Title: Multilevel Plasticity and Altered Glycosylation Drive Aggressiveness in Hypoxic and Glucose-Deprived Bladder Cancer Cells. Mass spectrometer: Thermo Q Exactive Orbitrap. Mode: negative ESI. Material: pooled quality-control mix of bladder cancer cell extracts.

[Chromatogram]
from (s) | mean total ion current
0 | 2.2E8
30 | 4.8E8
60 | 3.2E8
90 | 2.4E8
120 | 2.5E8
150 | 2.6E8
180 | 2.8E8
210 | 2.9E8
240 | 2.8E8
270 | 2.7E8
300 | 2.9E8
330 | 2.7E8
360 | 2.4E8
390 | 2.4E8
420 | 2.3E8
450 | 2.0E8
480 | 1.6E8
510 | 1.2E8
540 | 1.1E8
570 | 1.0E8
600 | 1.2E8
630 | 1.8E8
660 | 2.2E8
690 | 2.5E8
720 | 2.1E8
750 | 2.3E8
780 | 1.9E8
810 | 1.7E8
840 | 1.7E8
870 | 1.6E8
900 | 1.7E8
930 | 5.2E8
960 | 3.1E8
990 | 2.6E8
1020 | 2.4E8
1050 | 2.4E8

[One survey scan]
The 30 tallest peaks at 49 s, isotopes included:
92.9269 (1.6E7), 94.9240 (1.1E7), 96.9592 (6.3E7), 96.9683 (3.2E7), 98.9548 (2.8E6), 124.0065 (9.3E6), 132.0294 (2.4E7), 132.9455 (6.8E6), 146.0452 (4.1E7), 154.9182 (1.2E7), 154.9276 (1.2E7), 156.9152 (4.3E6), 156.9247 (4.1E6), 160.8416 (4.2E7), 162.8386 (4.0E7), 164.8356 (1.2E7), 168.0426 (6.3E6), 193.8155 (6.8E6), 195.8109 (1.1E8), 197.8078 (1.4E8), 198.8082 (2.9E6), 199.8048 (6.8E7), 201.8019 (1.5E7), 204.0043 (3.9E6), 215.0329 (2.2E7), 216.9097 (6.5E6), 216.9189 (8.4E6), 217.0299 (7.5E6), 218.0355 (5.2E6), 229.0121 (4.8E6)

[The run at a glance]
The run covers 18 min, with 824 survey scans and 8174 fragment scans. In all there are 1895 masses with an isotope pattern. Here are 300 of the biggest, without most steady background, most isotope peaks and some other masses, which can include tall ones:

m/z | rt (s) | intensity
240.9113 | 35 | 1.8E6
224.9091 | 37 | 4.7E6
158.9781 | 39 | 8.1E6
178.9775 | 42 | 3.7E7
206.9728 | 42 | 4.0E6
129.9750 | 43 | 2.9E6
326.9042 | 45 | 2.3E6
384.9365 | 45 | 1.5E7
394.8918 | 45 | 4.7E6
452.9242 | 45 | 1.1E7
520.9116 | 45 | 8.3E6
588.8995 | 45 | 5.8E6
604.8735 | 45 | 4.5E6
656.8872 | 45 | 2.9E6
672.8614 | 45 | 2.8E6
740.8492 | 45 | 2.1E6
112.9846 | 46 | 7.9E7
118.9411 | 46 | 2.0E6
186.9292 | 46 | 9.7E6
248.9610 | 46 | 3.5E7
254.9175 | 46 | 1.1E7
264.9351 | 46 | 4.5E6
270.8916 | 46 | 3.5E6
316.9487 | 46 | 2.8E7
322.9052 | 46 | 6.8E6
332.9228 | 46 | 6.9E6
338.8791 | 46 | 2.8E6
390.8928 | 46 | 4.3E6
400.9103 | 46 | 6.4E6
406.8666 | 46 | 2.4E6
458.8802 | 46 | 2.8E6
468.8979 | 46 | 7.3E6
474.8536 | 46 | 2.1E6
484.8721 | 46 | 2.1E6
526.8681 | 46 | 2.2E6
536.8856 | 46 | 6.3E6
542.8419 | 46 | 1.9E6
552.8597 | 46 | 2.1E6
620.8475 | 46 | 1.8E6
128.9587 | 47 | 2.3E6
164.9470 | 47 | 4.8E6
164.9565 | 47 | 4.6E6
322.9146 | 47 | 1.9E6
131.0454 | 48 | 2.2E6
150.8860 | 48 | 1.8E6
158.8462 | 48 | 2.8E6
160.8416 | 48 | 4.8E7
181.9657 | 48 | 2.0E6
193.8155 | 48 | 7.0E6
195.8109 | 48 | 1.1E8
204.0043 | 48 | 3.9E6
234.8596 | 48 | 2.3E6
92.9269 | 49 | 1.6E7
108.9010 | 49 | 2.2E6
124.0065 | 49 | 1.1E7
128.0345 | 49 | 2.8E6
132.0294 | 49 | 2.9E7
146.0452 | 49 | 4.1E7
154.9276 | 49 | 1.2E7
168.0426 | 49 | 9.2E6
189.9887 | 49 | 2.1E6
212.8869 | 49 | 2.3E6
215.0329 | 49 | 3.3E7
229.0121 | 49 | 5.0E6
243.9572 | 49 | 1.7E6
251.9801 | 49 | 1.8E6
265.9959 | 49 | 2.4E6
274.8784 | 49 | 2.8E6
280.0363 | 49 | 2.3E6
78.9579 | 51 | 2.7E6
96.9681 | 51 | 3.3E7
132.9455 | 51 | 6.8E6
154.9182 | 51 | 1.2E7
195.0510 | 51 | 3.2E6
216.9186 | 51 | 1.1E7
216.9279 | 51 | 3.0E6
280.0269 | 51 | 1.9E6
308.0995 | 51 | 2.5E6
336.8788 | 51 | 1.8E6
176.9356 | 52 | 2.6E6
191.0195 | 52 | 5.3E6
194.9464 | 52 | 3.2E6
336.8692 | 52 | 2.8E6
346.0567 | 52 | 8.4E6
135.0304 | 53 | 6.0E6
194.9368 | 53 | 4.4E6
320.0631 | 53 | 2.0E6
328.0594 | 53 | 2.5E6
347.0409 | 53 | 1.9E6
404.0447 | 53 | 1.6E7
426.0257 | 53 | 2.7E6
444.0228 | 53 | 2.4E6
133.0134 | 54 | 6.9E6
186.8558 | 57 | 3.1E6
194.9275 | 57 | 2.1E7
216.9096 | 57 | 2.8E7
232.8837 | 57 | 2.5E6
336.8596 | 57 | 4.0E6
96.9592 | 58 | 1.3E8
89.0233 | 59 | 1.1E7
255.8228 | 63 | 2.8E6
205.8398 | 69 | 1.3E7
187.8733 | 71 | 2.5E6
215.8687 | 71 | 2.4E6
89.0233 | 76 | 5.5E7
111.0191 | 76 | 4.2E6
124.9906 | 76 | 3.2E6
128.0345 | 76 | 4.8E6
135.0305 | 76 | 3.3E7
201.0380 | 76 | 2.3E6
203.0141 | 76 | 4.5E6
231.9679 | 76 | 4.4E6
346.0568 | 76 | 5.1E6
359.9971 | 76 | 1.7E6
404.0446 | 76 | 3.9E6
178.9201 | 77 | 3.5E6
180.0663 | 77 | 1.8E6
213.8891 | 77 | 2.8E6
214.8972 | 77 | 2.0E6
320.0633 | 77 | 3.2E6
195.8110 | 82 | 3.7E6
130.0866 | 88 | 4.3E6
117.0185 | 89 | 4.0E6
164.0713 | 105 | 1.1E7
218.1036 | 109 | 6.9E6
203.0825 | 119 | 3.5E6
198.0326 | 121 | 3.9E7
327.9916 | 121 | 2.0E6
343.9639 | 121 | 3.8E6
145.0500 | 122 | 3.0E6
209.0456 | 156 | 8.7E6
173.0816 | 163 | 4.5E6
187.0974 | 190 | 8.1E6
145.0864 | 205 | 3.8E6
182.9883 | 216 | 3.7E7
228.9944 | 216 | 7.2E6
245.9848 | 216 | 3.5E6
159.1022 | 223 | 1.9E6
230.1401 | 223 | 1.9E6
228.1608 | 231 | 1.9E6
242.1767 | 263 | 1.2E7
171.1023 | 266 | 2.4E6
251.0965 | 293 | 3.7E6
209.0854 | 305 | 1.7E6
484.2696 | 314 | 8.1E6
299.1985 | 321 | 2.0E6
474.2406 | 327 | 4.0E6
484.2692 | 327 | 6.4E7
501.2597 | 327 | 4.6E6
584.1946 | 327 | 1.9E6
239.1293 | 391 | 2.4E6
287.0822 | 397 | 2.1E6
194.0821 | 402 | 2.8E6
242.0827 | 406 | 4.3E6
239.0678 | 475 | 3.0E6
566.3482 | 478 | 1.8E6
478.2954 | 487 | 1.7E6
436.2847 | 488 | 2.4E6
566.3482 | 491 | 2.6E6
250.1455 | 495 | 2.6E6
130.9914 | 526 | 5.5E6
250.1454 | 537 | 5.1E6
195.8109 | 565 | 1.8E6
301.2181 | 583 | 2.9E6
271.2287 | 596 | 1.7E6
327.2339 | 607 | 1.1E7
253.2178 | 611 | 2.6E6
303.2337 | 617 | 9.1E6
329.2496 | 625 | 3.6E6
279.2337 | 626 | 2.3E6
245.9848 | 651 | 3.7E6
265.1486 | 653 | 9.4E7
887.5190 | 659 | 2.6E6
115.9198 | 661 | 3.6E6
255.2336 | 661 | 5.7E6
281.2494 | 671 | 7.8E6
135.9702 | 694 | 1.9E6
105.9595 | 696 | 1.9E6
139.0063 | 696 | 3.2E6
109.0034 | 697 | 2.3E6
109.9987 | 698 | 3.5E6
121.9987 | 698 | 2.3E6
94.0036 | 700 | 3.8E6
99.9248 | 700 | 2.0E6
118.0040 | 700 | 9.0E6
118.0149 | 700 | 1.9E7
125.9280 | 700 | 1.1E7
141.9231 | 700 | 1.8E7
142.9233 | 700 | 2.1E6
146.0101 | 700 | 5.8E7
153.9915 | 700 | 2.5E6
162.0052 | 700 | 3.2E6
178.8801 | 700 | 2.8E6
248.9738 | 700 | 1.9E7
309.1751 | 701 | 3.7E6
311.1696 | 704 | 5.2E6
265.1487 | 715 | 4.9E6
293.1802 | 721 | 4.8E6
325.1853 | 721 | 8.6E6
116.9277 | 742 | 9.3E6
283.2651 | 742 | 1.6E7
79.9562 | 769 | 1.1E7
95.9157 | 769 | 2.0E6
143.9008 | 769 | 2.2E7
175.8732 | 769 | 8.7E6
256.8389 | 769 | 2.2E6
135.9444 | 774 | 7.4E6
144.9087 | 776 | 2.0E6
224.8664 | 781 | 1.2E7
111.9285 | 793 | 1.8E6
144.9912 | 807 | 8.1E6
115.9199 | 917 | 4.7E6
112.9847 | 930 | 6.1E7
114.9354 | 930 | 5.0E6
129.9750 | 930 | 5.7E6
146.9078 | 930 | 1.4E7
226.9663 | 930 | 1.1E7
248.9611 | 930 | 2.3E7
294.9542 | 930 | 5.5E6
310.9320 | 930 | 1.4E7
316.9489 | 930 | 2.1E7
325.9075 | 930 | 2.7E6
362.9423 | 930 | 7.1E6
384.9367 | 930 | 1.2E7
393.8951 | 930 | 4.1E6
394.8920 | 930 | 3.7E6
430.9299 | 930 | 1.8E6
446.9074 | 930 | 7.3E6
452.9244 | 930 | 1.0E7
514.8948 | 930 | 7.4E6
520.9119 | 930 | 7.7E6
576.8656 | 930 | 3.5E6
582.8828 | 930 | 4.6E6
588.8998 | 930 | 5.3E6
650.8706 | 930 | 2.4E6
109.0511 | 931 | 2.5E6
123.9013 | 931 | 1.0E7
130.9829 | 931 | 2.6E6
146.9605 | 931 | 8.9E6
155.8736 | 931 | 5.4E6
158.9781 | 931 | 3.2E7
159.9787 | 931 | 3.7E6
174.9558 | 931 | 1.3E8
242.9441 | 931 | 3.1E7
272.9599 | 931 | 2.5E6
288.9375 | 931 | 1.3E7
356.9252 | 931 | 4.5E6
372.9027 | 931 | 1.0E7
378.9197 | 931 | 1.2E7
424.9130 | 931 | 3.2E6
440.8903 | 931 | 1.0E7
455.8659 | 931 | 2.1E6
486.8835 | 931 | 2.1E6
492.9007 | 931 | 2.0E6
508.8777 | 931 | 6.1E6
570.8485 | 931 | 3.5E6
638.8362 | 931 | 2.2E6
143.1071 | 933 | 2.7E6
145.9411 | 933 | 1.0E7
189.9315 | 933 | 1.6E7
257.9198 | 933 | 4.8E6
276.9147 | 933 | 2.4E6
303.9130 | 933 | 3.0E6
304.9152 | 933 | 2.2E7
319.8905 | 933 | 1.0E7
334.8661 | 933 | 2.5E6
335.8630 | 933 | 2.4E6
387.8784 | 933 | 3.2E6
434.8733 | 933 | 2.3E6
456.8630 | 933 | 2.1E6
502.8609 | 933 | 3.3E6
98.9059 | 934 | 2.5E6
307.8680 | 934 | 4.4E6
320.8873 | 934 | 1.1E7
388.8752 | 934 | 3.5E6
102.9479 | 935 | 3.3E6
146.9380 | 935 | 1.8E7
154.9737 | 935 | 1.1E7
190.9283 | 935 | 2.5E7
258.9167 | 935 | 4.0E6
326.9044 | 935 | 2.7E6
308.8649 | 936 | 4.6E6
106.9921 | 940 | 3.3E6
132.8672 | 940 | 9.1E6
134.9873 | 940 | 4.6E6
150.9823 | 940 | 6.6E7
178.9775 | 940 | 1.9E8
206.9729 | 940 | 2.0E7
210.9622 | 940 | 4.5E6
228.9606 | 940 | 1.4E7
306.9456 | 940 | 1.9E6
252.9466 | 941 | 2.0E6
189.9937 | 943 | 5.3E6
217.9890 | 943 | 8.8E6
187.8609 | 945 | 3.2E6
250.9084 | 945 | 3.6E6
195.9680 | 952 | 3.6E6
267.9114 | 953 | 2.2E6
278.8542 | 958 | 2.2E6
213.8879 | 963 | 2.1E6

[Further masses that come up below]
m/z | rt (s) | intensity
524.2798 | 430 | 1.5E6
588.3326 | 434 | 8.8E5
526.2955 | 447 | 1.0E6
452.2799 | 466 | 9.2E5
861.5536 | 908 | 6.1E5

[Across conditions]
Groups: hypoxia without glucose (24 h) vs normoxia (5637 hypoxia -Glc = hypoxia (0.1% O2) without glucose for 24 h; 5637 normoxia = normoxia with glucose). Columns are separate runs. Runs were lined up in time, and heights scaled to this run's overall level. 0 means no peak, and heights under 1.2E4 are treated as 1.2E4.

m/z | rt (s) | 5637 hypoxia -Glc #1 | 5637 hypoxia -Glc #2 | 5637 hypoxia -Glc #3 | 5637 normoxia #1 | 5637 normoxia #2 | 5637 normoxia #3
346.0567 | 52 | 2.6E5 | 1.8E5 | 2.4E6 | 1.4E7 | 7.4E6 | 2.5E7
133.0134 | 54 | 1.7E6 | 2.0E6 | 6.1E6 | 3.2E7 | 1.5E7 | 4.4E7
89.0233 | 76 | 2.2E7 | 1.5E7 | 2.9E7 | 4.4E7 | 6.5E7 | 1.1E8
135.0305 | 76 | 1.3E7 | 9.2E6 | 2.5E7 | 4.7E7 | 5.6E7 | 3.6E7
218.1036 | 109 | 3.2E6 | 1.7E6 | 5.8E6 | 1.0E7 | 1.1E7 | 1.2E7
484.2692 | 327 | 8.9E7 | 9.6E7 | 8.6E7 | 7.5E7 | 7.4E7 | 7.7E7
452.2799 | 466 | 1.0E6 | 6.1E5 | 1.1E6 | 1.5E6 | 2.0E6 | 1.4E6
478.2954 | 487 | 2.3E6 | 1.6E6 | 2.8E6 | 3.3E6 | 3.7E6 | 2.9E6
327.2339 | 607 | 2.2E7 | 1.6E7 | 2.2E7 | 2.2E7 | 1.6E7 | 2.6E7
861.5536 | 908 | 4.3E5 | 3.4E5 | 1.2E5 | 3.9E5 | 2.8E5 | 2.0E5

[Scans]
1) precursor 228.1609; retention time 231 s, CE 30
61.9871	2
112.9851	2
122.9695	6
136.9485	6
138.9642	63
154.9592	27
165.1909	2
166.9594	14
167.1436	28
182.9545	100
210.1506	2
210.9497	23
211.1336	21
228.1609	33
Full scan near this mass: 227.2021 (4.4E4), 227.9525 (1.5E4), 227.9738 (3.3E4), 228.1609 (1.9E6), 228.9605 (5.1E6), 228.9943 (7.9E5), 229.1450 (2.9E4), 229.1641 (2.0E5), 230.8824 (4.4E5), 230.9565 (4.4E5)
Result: C12H22NO3-; most likely C12H23NO3 as [M-H]-. No structure assigned. Some main peaks are unassigned, so the spectrum may be mixed. The spectrum may be mixed.

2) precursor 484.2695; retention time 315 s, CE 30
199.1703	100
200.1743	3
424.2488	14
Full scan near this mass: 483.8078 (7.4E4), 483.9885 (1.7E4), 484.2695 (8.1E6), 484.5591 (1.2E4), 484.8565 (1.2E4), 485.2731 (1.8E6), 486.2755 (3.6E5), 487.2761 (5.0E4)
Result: Probably LPC 12:0, C20H42NO7P, as [M+HCOO]-. Confidence 0.86.
Assigned peaks:
- 199.1703: C12H23O2-
- 424.2488: C19H39NO7P- (loss of C2H4O2)

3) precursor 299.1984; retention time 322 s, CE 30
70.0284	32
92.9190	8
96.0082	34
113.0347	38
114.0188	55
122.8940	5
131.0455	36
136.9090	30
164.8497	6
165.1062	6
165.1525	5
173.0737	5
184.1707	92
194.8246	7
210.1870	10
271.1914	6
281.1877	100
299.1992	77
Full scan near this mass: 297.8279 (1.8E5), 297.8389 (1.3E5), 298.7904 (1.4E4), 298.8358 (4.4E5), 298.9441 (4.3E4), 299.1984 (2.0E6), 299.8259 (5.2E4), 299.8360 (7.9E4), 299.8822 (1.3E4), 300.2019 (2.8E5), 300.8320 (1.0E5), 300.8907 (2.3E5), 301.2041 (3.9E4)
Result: C15H27N2O4-; most likely C15H28N2O4 as [M-H]-. No structure assigned.

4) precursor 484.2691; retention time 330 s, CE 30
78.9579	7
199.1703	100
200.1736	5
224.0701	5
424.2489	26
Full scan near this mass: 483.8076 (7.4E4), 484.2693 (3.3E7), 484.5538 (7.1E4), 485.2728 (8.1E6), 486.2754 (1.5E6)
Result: lysophosphatidylcholine; LPC 12:0; C20H42NO7P; [M+HCOO]-.
Assigned peaks:
- 199.1703: C12H23O2-
- 224.0701: C7H15NO5P-
- 424.2489: C19H39NO7P- (loss of C2H4O2)

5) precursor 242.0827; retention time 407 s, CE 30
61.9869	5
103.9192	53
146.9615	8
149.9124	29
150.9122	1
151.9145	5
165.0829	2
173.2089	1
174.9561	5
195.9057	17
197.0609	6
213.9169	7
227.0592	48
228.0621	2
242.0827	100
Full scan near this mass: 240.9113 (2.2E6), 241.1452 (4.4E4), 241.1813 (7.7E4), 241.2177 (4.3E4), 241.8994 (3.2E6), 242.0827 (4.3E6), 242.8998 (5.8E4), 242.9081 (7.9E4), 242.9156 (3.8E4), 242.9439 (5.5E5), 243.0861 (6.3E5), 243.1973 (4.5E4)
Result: C14H12NO3-; most likely C14H13NO3 as [M-H]-. No structure assigned.

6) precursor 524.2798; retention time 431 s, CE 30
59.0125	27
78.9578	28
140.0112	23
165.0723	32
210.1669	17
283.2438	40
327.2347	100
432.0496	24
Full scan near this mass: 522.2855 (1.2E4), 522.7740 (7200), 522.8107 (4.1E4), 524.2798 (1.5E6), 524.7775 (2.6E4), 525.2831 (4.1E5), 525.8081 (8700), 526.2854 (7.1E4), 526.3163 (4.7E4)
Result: Lipid: LPE 22:6 (C27H44NO7P, [M-H]-).
Assigned peaks:
- 140.0112: C6H4O4-•
- 165.0723: C13H9-
- 283.2438: C21H31-
- 327.2347: C22H31O2-

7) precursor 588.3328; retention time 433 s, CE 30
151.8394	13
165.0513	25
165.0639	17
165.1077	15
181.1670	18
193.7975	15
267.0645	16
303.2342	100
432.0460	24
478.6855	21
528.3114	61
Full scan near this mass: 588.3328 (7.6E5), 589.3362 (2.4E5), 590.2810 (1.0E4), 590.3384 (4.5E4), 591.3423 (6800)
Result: [M+HCOO]- of LPC 20:4, C28H50NO7P (rule-based lipid annotation). The chain is known only by its carbons and double bonds.
Assigned peaks:
- 267.0645: C9H16O7P-
- 303.2342: C20H31O2-
- 528.3114: C27H47NO7P- (loss of C2H4O2)

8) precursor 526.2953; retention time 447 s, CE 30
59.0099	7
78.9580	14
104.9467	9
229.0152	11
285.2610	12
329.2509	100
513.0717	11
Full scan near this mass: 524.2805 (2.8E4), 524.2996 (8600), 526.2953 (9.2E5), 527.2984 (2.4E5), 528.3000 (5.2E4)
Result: Probably LPE 22:5, C27H46NO7P, as [M-H]-. Confidence 0.88.
Assigned peaks:
- 285.2610: C21H33-
- 329.2509: C22H33O2-

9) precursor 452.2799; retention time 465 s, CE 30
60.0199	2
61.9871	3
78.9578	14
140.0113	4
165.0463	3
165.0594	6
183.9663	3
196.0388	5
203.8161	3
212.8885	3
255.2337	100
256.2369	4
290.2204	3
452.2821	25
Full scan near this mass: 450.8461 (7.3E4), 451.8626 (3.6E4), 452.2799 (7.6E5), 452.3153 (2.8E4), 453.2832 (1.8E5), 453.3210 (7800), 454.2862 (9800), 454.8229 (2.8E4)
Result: Lipid: LPE 16:0 (C21H44NO7P, [M-H]-).
Assigned peaks:
- 196.0388: C5H11NO5P-
- 255.2337: C16H31O2-
- 452.2821: C21H43NO7P- precursor

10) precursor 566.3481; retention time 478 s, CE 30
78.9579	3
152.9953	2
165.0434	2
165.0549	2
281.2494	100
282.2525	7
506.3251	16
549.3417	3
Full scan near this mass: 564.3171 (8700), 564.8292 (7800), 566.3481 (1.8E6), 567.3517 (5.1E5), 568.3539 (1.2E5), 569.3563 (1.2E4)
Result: LPC 18:1, C26H52NO7P, [M+HCOO]-; lysophosphatidylcholine by its class-specific fragments.
Assigned peaks:
- 281.2494: C18H33O2-
- 506.3251: C25H49NO7P- (loss of C2H4O2)

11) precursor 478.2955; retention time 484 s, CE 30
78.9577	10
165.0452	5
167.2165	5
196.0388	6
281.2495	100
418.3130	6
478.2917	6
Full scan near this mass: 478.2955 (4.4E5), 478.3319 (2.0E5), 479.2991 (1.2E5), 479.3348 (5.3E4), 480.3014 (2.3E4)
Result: Level 3: LPE 18:1 | C23H46NO7P | [M-H]-. The chain is known only by its carbons and double bonds.
Assigned peaks:
- 196.0388: C5H11NO5P-
- 281.2495: C18H33O2-
- 478.2917: C23H45NO7P- precursor

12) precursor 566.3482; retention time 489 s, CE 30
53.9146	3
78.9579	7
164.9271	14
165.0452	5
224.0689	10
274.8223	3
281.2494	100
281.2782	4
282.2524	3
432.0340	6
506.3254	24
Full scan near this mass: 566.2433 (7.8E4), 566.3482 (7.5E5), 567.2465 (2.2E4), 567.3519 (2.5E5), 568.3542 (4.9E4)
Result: Level 3: LPC 18:1 | C26H52NO7P | [M+HCOO]-.
Assigned peaks:
- 224.0689: C11H12O5-•
- 281.2494: C18H33O2-
- 506.3254: C25H49NO7P- (loss of C2H4O2)

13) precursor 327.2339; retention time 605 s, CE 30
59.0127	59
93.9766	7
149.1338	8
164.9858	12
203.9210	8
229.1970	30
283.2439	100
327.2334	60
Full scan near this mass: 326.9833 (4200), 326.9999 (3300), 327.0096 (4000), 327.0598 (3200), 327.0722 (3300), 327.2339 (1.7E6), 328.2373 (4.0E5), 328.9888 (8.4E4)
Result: Lipid FA 22:6 (C22H32O2, [M-H]-); chains and positions are not fixed. Confidence 0.94.
Assigned peaks:
- 149.1338: C11H17-
- 229.1970: C17H25- (loss of C5H6O2)
- 283.2439: C21H31- (loss of CO2)
- 327.2334: C22H31O2- precursor

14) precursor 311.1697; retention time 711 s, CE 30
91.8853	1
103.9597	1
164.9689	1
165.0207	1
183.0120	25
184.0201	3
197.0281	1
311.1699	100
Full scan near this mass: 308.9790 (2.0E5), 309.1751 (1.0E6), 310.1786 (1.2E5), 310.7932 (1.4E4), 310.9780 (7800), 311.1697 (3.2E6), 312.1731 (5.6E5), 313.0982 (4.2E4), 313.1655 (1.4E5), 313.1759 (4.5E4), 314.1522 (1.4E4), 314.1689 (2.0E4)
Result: C17H27O3S-; most likely C17H28O3S as [M-H]-. No structure assigned. Confidence 0.98. Class: Benzene and substituted derivatives.
Assigned peaks:
- 183.0120: C8H7O3S-
- 184.0201: C8H8O3S-•
- 311.1699: C17H27O3S- precursor
Chance of each structure for C17H28O3S [M-H]-:
- 13% 4-undecan-3-ylbenzenesulfonic acid, CCCCCCCCC(CC)c1ccc(S(=O)(=O)O)cc1
- 11% 4-undecan-6-ylbenzenesulfonic acid, CCCCCC(CCCCC)c1ccc(S(=O)(=O)O)cc1
- 7% C11-LAS, CCCCCCC(CCCC)c1ccc(S(=O)(=O)O)cc1
- 7% 4-undecan-2-ylbenzenesulfonic acid, CCCCCCCCCC(C)c1ccc(S(=O)(=O)O)cc1
- 62% something else

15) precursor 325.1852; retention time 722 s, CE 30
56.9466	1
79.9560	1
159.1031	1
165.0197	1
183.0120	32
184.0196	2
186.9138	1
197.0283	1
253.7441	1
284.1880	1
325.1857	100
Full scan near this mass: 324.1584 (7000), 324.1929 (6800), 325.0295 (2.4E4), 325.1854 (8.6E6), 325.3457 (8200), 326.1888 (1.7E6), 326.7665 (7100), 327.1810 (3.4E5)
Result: C18H29O3S-; most likely C18H30O3S as [M-H]-. No structure assigned. Confidence 0.98. Class: Benzene and substituted derivatives.
Assigned peaks:
- 183.0120: C8H7O3S-
- 325.1857: C18H29O3S- precursor
Chance of each structure for C18H30O3S [M-H]-:
- 24% 4-dodecan-2-ylbenzenesulfonic acid, CCCCCCCCCCC(C)c1ccc(S(=O)(=O)O)cc1
- 23% 4-dodecan-3-ylbenzenesulfonic acid, CCCCCCCCCC(CC)c1ccc(S(=O)(=O)O)cc1
- 5% Dodecylbenzenesulfonic acid, CCCCCCCCCCCCc1ccc(S(=O)(=O)O)cc1
- 48% something else

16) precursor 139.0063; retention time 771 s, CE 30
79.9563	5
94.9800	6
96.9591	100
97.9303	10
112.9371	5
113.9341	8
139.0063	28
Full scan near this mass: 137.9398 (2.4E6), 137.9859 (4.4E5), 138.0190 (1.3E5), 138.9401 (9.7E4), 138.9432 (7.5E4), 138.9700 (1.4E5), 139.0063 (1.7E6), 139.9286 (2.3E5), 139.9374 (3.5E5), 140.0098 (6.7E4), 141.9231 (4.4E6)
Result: C3H7O4S-; most likely C3H8O4S as [M-H]-. No structure assigned.

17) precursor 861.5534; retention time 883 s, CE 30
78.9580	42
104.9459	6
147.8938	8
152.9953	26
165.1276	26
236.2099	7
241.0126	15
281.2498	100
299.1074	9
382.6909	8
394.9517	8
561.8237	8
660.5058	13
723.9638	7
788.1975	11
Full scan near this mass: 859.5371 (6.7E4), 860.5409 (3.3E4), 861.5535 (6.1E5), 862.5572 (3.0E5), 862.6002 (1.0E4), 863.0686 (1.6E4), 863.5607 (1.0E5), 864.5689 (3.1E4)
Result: Lipid: PI 18:1_18:1 (C45H83O13P, [M-H]-).
Assigned peaks:
- 241.0126: C6H10O8P-
- 281.2498: C18H33O2-
- 299.1074: C14H20O5P-

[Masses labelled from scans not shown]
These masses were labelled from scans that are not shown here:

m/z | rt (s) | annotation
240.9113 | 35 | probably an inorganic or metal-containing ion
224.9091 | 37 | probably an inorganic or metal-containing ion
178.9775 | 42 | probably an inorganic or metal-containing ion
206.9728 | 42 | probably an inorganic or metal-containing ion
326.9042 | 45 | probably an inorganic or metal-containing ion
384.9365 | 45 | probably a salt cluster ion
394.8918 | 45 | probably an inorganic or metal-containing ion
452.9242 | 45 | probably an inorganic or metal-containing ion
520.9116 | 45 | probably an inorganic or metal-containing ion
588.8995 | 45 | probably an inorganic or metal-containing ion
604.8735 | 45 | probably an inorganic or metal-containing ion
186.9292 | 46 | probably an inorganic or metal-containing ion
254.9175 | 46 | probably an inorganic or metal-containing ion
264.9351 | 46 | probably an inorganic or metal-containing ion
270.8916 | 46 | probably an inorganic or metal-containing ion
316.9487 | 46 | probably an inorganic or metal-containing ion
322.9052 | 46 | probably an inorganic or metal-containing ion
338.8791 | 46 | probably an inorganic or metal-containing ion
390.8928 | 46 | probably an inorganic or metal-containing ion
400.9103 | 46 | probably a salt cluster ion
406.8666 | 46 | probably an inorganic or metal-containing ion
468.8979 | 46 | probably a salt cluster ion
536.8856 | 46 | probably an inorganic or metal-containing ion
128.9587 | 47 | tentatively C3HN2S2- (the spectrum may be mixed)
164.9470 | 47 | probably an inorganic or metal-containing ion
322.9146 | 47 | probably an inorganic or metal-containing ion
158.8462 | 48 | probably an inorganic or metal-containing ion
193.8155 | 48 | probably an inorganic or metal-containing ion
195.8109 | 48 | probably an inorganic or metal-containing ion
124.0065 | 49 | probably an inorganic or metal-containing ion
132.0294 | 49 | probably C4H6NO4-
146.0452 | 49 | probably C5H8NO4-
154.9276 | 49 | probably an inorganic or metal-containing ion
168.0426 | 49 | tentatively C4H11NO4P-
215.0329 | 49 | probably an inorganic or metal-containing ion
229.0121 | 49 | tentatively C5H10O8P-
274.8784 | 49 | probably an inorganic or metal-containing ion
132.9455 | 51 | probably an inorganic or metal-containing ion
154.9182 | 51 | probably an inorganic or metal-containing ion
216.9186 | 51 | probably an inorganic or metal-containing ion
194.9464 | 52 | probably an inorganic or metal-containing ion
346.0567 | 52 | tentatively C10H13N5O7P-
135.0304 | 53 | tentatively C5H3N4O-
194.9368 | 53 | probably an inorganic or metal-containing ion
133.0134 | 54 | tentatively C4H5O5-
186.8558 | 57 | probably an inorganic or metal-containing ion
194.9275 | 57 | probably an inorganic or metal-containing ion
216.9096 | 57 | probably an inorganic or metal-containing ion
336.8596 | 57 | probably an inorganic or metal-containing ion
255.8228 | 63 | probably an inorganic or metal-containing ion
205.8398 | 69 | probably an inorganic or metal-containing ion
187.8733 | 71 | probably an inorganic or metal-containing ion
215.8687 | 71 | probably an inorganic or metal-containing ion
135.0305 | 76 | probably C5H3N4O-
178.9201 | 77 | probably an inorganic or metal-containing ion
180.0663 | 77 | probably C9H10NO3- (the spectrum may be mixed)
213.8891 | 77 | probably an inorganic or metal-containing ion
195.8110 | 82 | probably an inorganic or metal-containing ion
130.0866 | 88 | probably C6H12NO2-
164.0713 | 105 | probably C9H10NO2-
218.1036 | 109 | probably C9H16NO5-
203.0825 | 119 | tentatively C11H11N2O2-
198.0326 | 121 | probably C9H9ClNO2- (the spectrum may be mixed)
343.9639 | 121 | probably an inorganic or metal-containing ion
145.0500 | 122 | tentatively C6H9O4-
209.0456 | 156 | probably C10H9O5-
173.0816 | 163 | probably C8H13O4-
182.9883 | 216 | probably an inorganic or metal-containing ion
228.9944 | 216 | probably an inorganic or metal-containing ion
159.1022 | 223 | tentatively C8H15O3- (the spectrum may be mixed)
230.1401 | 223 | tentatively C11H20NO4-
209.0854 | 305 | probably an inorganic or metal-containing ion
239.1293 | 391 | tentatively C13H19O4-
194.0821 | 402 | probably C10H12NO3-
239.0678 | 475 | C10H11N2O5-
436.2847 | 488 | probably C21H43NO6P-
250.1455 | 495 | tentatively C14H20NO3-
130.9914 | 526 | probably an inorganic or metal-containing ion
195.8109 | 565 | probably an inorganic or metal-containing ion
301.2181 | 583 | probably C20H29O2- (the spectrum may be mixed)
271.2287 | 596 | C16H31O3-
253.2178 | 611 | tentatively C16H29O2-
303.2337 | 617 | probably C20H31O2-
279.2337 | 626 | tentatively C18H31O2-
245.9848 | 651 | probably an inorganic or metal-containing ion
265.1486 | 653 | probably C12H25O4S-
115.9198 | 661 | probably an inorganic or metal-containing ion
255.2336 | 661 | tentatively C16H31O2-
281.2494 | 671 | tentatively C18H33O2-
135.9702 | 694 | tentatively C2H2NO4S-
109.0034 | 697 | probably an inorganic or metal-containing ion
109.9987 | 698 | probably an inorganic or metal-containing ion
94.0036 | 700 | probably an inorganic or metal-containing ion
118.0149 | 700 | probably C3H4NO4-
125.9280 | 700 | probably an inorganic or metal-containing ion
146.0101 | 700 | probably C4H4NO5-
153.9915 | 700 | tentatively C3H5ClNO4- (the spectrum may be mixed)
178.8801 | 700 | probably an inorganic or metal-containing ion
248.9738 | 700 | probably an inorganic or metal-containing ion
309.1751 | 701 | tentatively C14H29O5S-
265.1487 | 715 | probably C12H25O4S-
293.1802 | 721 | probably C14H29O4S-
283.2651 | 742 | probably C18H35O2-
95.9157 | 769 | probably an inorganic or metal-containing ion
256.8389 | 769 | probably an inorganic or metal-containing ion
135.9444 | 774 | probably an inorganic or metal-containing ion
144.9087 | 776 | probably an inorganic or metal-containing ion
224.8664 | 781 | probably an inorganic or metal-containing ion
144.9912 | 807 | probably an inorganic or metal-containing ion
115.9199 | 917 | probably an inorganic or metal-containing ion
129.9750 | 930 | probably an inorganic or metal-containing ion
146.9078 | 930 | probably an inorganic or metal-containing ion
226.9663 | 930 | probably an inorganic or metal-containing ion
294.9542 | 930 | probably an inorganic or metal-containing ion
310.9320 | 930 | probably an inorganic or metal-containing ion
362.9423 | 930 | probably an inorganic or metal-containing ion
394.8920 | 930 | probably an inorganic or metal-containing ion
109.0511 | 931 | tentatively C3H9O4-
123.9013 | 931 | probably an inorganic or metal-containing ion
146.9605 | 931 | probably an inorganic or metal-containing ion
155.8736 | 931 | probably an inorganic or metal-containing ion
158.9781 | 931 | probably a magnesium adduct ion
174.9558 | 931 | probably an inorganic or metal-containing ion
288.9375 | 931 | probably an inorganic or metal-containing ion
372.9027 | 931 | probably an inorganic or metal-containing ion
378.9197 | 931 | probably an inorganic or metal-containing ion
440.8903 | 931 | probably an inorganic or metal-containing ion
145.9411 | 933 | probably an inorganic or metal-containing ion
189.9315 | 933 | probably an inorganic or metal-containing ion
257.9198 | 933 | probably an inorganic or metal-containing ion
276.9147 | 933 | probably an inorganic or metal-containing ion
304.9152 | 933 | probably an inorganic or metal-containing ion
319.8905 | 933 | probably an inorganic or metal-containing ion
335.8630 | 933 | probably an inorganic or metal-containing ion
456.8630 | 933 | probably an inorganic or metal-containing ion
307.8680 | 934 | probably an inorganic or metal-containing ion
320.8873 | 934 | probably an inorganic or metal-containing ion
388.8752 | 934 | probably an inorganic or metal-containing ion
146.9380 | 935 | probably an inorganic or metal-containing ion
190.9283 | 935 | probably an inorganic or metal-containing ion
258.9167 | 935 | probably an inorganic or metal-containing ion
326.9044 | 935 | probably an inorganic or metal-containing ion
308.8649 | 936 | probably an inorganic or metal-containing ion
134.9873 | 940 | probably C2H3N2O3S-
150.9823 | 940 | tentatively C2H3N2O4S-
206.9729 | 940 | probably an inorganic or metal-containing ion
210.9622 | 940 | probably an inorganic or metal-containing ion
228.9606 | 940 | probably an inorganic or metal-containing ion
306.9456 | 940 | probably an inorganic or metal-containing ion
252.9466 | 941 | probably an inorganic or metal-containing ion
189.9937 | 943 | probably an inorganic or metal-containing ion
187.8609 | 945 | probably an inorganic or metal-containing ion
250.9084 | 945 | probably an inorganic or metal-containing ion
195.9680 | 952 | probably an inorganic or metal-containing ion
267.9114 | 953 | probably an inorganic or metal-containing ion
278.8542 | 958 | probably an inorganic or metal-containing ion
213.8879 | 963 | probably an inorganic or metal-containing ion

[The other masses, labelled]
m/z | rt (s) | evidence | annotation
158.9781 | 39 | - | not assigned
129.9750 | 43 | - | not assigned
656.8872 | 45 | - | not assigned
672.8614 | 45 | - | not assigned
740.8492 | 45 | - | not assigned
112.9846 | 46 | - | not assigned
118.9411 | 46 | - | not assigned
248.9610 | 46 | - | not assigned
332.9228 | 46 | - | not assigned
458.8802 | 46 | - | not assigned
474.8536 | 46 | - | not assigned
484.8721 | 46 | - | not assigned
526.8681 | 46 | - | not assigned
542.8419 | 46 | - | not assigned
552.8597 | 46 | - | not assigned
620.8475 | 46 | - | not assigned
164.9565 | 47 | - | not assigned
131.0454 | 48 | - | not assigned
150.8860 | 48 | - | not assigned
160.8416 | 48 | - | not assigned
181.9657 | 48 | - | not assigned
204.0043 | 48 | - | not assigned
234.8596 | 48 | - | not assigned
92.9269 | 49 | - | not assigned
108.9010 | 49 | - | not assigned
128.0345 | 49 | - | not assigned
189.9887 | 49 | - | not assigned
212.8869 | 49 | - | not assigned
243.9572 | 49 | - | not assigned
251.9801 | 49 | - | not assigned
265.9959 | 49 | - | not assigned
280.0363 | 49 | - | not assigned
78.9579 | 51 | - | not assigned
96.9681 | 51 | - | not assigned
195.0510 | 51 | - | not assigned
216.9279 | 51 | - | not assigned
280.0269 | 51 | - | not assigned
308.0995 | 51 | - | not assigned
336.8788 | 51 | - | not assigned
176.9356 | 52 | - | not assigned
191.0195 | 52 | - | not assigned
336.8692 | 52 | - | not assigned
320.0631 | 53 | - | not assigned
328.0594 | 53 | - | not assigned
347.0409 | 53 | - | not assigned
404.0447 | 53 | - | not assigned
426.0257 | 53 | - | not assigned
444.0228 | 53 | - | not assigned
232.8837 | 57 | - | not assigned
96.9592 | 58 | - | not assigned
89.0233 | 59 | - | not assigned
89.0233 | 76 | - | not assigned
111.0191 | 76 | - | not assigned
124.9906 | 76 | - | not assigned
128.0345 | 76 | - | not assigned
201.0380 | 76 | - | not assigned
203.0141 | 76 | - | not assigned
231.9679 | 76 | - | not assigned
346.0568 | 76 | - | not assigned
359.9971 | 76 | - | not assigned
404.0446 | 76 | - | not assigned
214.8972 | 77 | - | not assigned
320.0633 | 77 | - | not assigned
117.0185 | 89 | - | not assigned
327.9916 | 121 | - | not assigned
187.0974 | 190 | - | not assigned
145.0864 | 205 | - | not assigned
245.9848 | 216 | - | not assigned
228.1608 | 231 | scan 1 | probably C12H23NO3 [M-H]- (the spectrum may be mixed)
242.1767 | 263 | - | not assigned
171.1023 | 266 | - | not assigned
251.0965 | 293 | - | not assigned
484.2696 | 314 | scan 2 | likely LPC 12:0, C20H42NO7P [M+HCOO]-, often an added standard
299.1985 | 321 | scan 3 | probably C15H28N2O4 [M-H]-
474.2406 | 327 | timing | probably [M+Cl]- of the molecule that gives 484.2692 (LPC 12:0)
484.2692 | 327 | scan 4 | LPC 12:0, C20H42NO7P [M+HCOO]-
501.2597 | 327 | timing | probably [M+NO3]- of the molecule that gives 484.2692 (LPC 12:0)
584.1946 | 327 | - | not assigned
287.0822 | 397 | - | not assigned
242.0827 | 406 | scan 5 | probably C14H13NO3 [M-H]-
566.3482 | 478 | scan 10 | LPC 18:1, C26H52NO7P [M+HCOO]-
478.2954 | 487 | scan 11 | LPE 18:1, C23H46NO7P [M-H]-
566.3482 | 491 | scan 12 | LPC 18:1, C26H52NO7P [M+HCOO]-
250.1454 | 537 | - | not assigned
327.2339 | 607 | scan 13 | FA 22:6, C22H32O2 [M-H]-
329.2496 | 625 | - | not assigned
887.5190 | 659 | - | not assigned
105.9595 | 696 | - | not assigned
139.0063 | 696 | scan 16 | probably C3H8O4S [M-H]-
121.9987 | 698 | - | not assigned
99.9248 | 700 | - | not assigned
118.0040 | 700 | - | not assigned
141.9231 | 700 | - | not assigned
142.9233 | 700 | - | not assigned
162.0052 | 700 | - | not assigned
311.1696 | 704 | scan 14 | probably C17H28O3S [M-H]-
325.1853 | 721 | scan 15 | probably C18H30O3S [M-H]-
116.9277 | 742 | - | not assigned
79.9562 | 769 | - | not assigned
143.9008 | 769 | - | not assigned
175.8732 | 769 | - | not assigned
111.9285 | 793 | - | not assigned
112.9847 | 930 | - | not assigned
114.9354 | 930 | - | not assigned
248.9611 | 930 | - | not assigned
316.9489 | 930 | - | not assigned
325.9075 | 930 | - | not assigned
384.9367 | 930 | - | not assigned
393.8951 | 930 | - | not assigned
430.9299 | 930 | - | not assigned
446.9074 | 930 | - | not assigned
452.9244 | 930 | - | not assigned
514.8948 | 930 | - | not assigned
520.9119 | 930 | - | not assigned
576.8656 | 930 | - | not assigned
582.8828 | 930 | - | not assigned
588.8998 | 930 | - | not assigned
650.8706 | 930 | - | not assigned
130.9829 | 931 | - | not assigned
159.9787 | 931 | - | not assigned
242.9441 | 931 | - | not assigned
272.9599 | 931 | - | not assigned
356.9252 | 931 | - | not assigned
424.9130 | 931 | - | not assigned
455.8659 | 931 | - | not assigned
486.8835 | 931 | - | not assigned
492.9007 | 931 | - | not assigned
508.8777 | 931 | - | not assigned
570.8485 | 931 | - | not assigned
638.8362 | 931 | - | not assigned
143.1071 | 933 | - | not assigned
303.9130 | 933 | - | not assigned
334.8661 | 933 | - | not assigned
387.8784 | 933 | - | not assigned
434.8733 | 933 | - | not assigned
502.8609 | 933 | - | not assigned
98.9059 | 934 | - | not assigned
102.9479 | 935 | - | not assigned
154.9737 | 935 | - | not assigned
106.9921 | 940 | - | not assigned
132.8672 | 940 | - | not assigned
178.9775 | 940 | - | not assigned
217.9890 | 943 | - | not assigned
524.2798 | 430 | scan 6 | LPE 22:6, C27H44NO7P [M-H]-
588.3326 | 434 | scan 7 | LPC 20:4, C28H50NO7P [M+HCOO]-
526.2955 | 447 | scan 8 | likely LPE 22:5, C27H46NO7P [M-H]-
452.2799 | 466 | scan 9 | LPE 16:0, C21H44NO7P [M-H]-
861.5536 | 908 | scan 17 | PI 18:1_18:1, C45H83O13P [M-H]-

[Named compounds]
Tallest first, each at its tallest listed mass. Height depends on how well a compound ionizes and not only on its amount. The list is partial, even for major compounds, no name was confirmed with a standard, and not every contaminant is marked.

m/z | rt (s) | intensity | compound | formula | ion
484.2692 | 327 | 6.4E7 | LPC 12:0 | C20H42NO7P | [M+HCOO]-
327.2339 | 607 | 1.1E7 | FA 22:6 | C22H32O2 | [M-H]-
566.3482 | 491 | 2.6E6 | LPC 18:1 | C26H52NO7P | [M+HCOO]-
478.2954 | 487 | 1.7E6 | LPE 18:1 | C23H46NO7P | [M-H]-
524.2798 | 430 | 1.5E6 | LPE 22:6 | C27H44NO7P | [M-H]-
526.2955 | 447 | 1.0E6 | likely LPE 22:5 | C27H46NO7P | [M-H]-
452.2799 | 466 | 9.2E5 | LPE 16:0 | C21H44NO7P | [M-H]-
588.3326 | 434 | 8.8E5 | LPC 20:4 | C28H50NO7P | [M+HCOO]-
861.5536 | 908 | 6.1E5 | PI 18:1_18:1 | C45H83O13P | [M-H]-

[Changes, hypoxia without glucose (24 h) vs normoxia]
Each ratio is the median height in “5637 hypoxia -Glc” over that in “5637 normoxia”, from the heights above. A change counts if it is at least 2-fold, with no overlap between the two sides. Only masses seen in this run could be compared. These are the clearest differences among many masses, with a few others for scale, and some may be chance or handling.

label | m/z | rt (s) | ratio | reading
PI 18:1_18:1, C45H83O13P [M-H]- | 861.5536 | 908 | 1.2 | not clearly different
LPC 12:0, C20H42NO7P [M+HCOO]- | 484.2692 | 327 | 1.2 | not clearly different
FA 22:6, C22H32O2 [M-H]- | 327.2339 | 607 | 1 | not clearly different
LPE 18:1, C23H46NO7P [M-H]- | 478.2954 | 487 | 0.7 | not clearly different
LPE 16:0, C21H44NO7P [M-H]- | 452.2799 | 466 | 0.667 | not clearly different
not assigned | 89.0233 | 76 | 0.34 | less in 5637 hypoxia -Glc
probably C9H16NO5- | 218.1036 | 109 | 0.29 | less in 5637 hypoxia -Glc
probably C5H3N4O- | 135.0305 | 76 | 0.28 | less in 5637 hypoxia -Glc
tentatively C4H5O5- | 133.0134 | 54 | 0.062 | less in 5637 hypoxia -Glc
tentatively C10H13N5O7P- | 346.0567 | 52 | 0.019 | less in 5637 hypoxia -Glc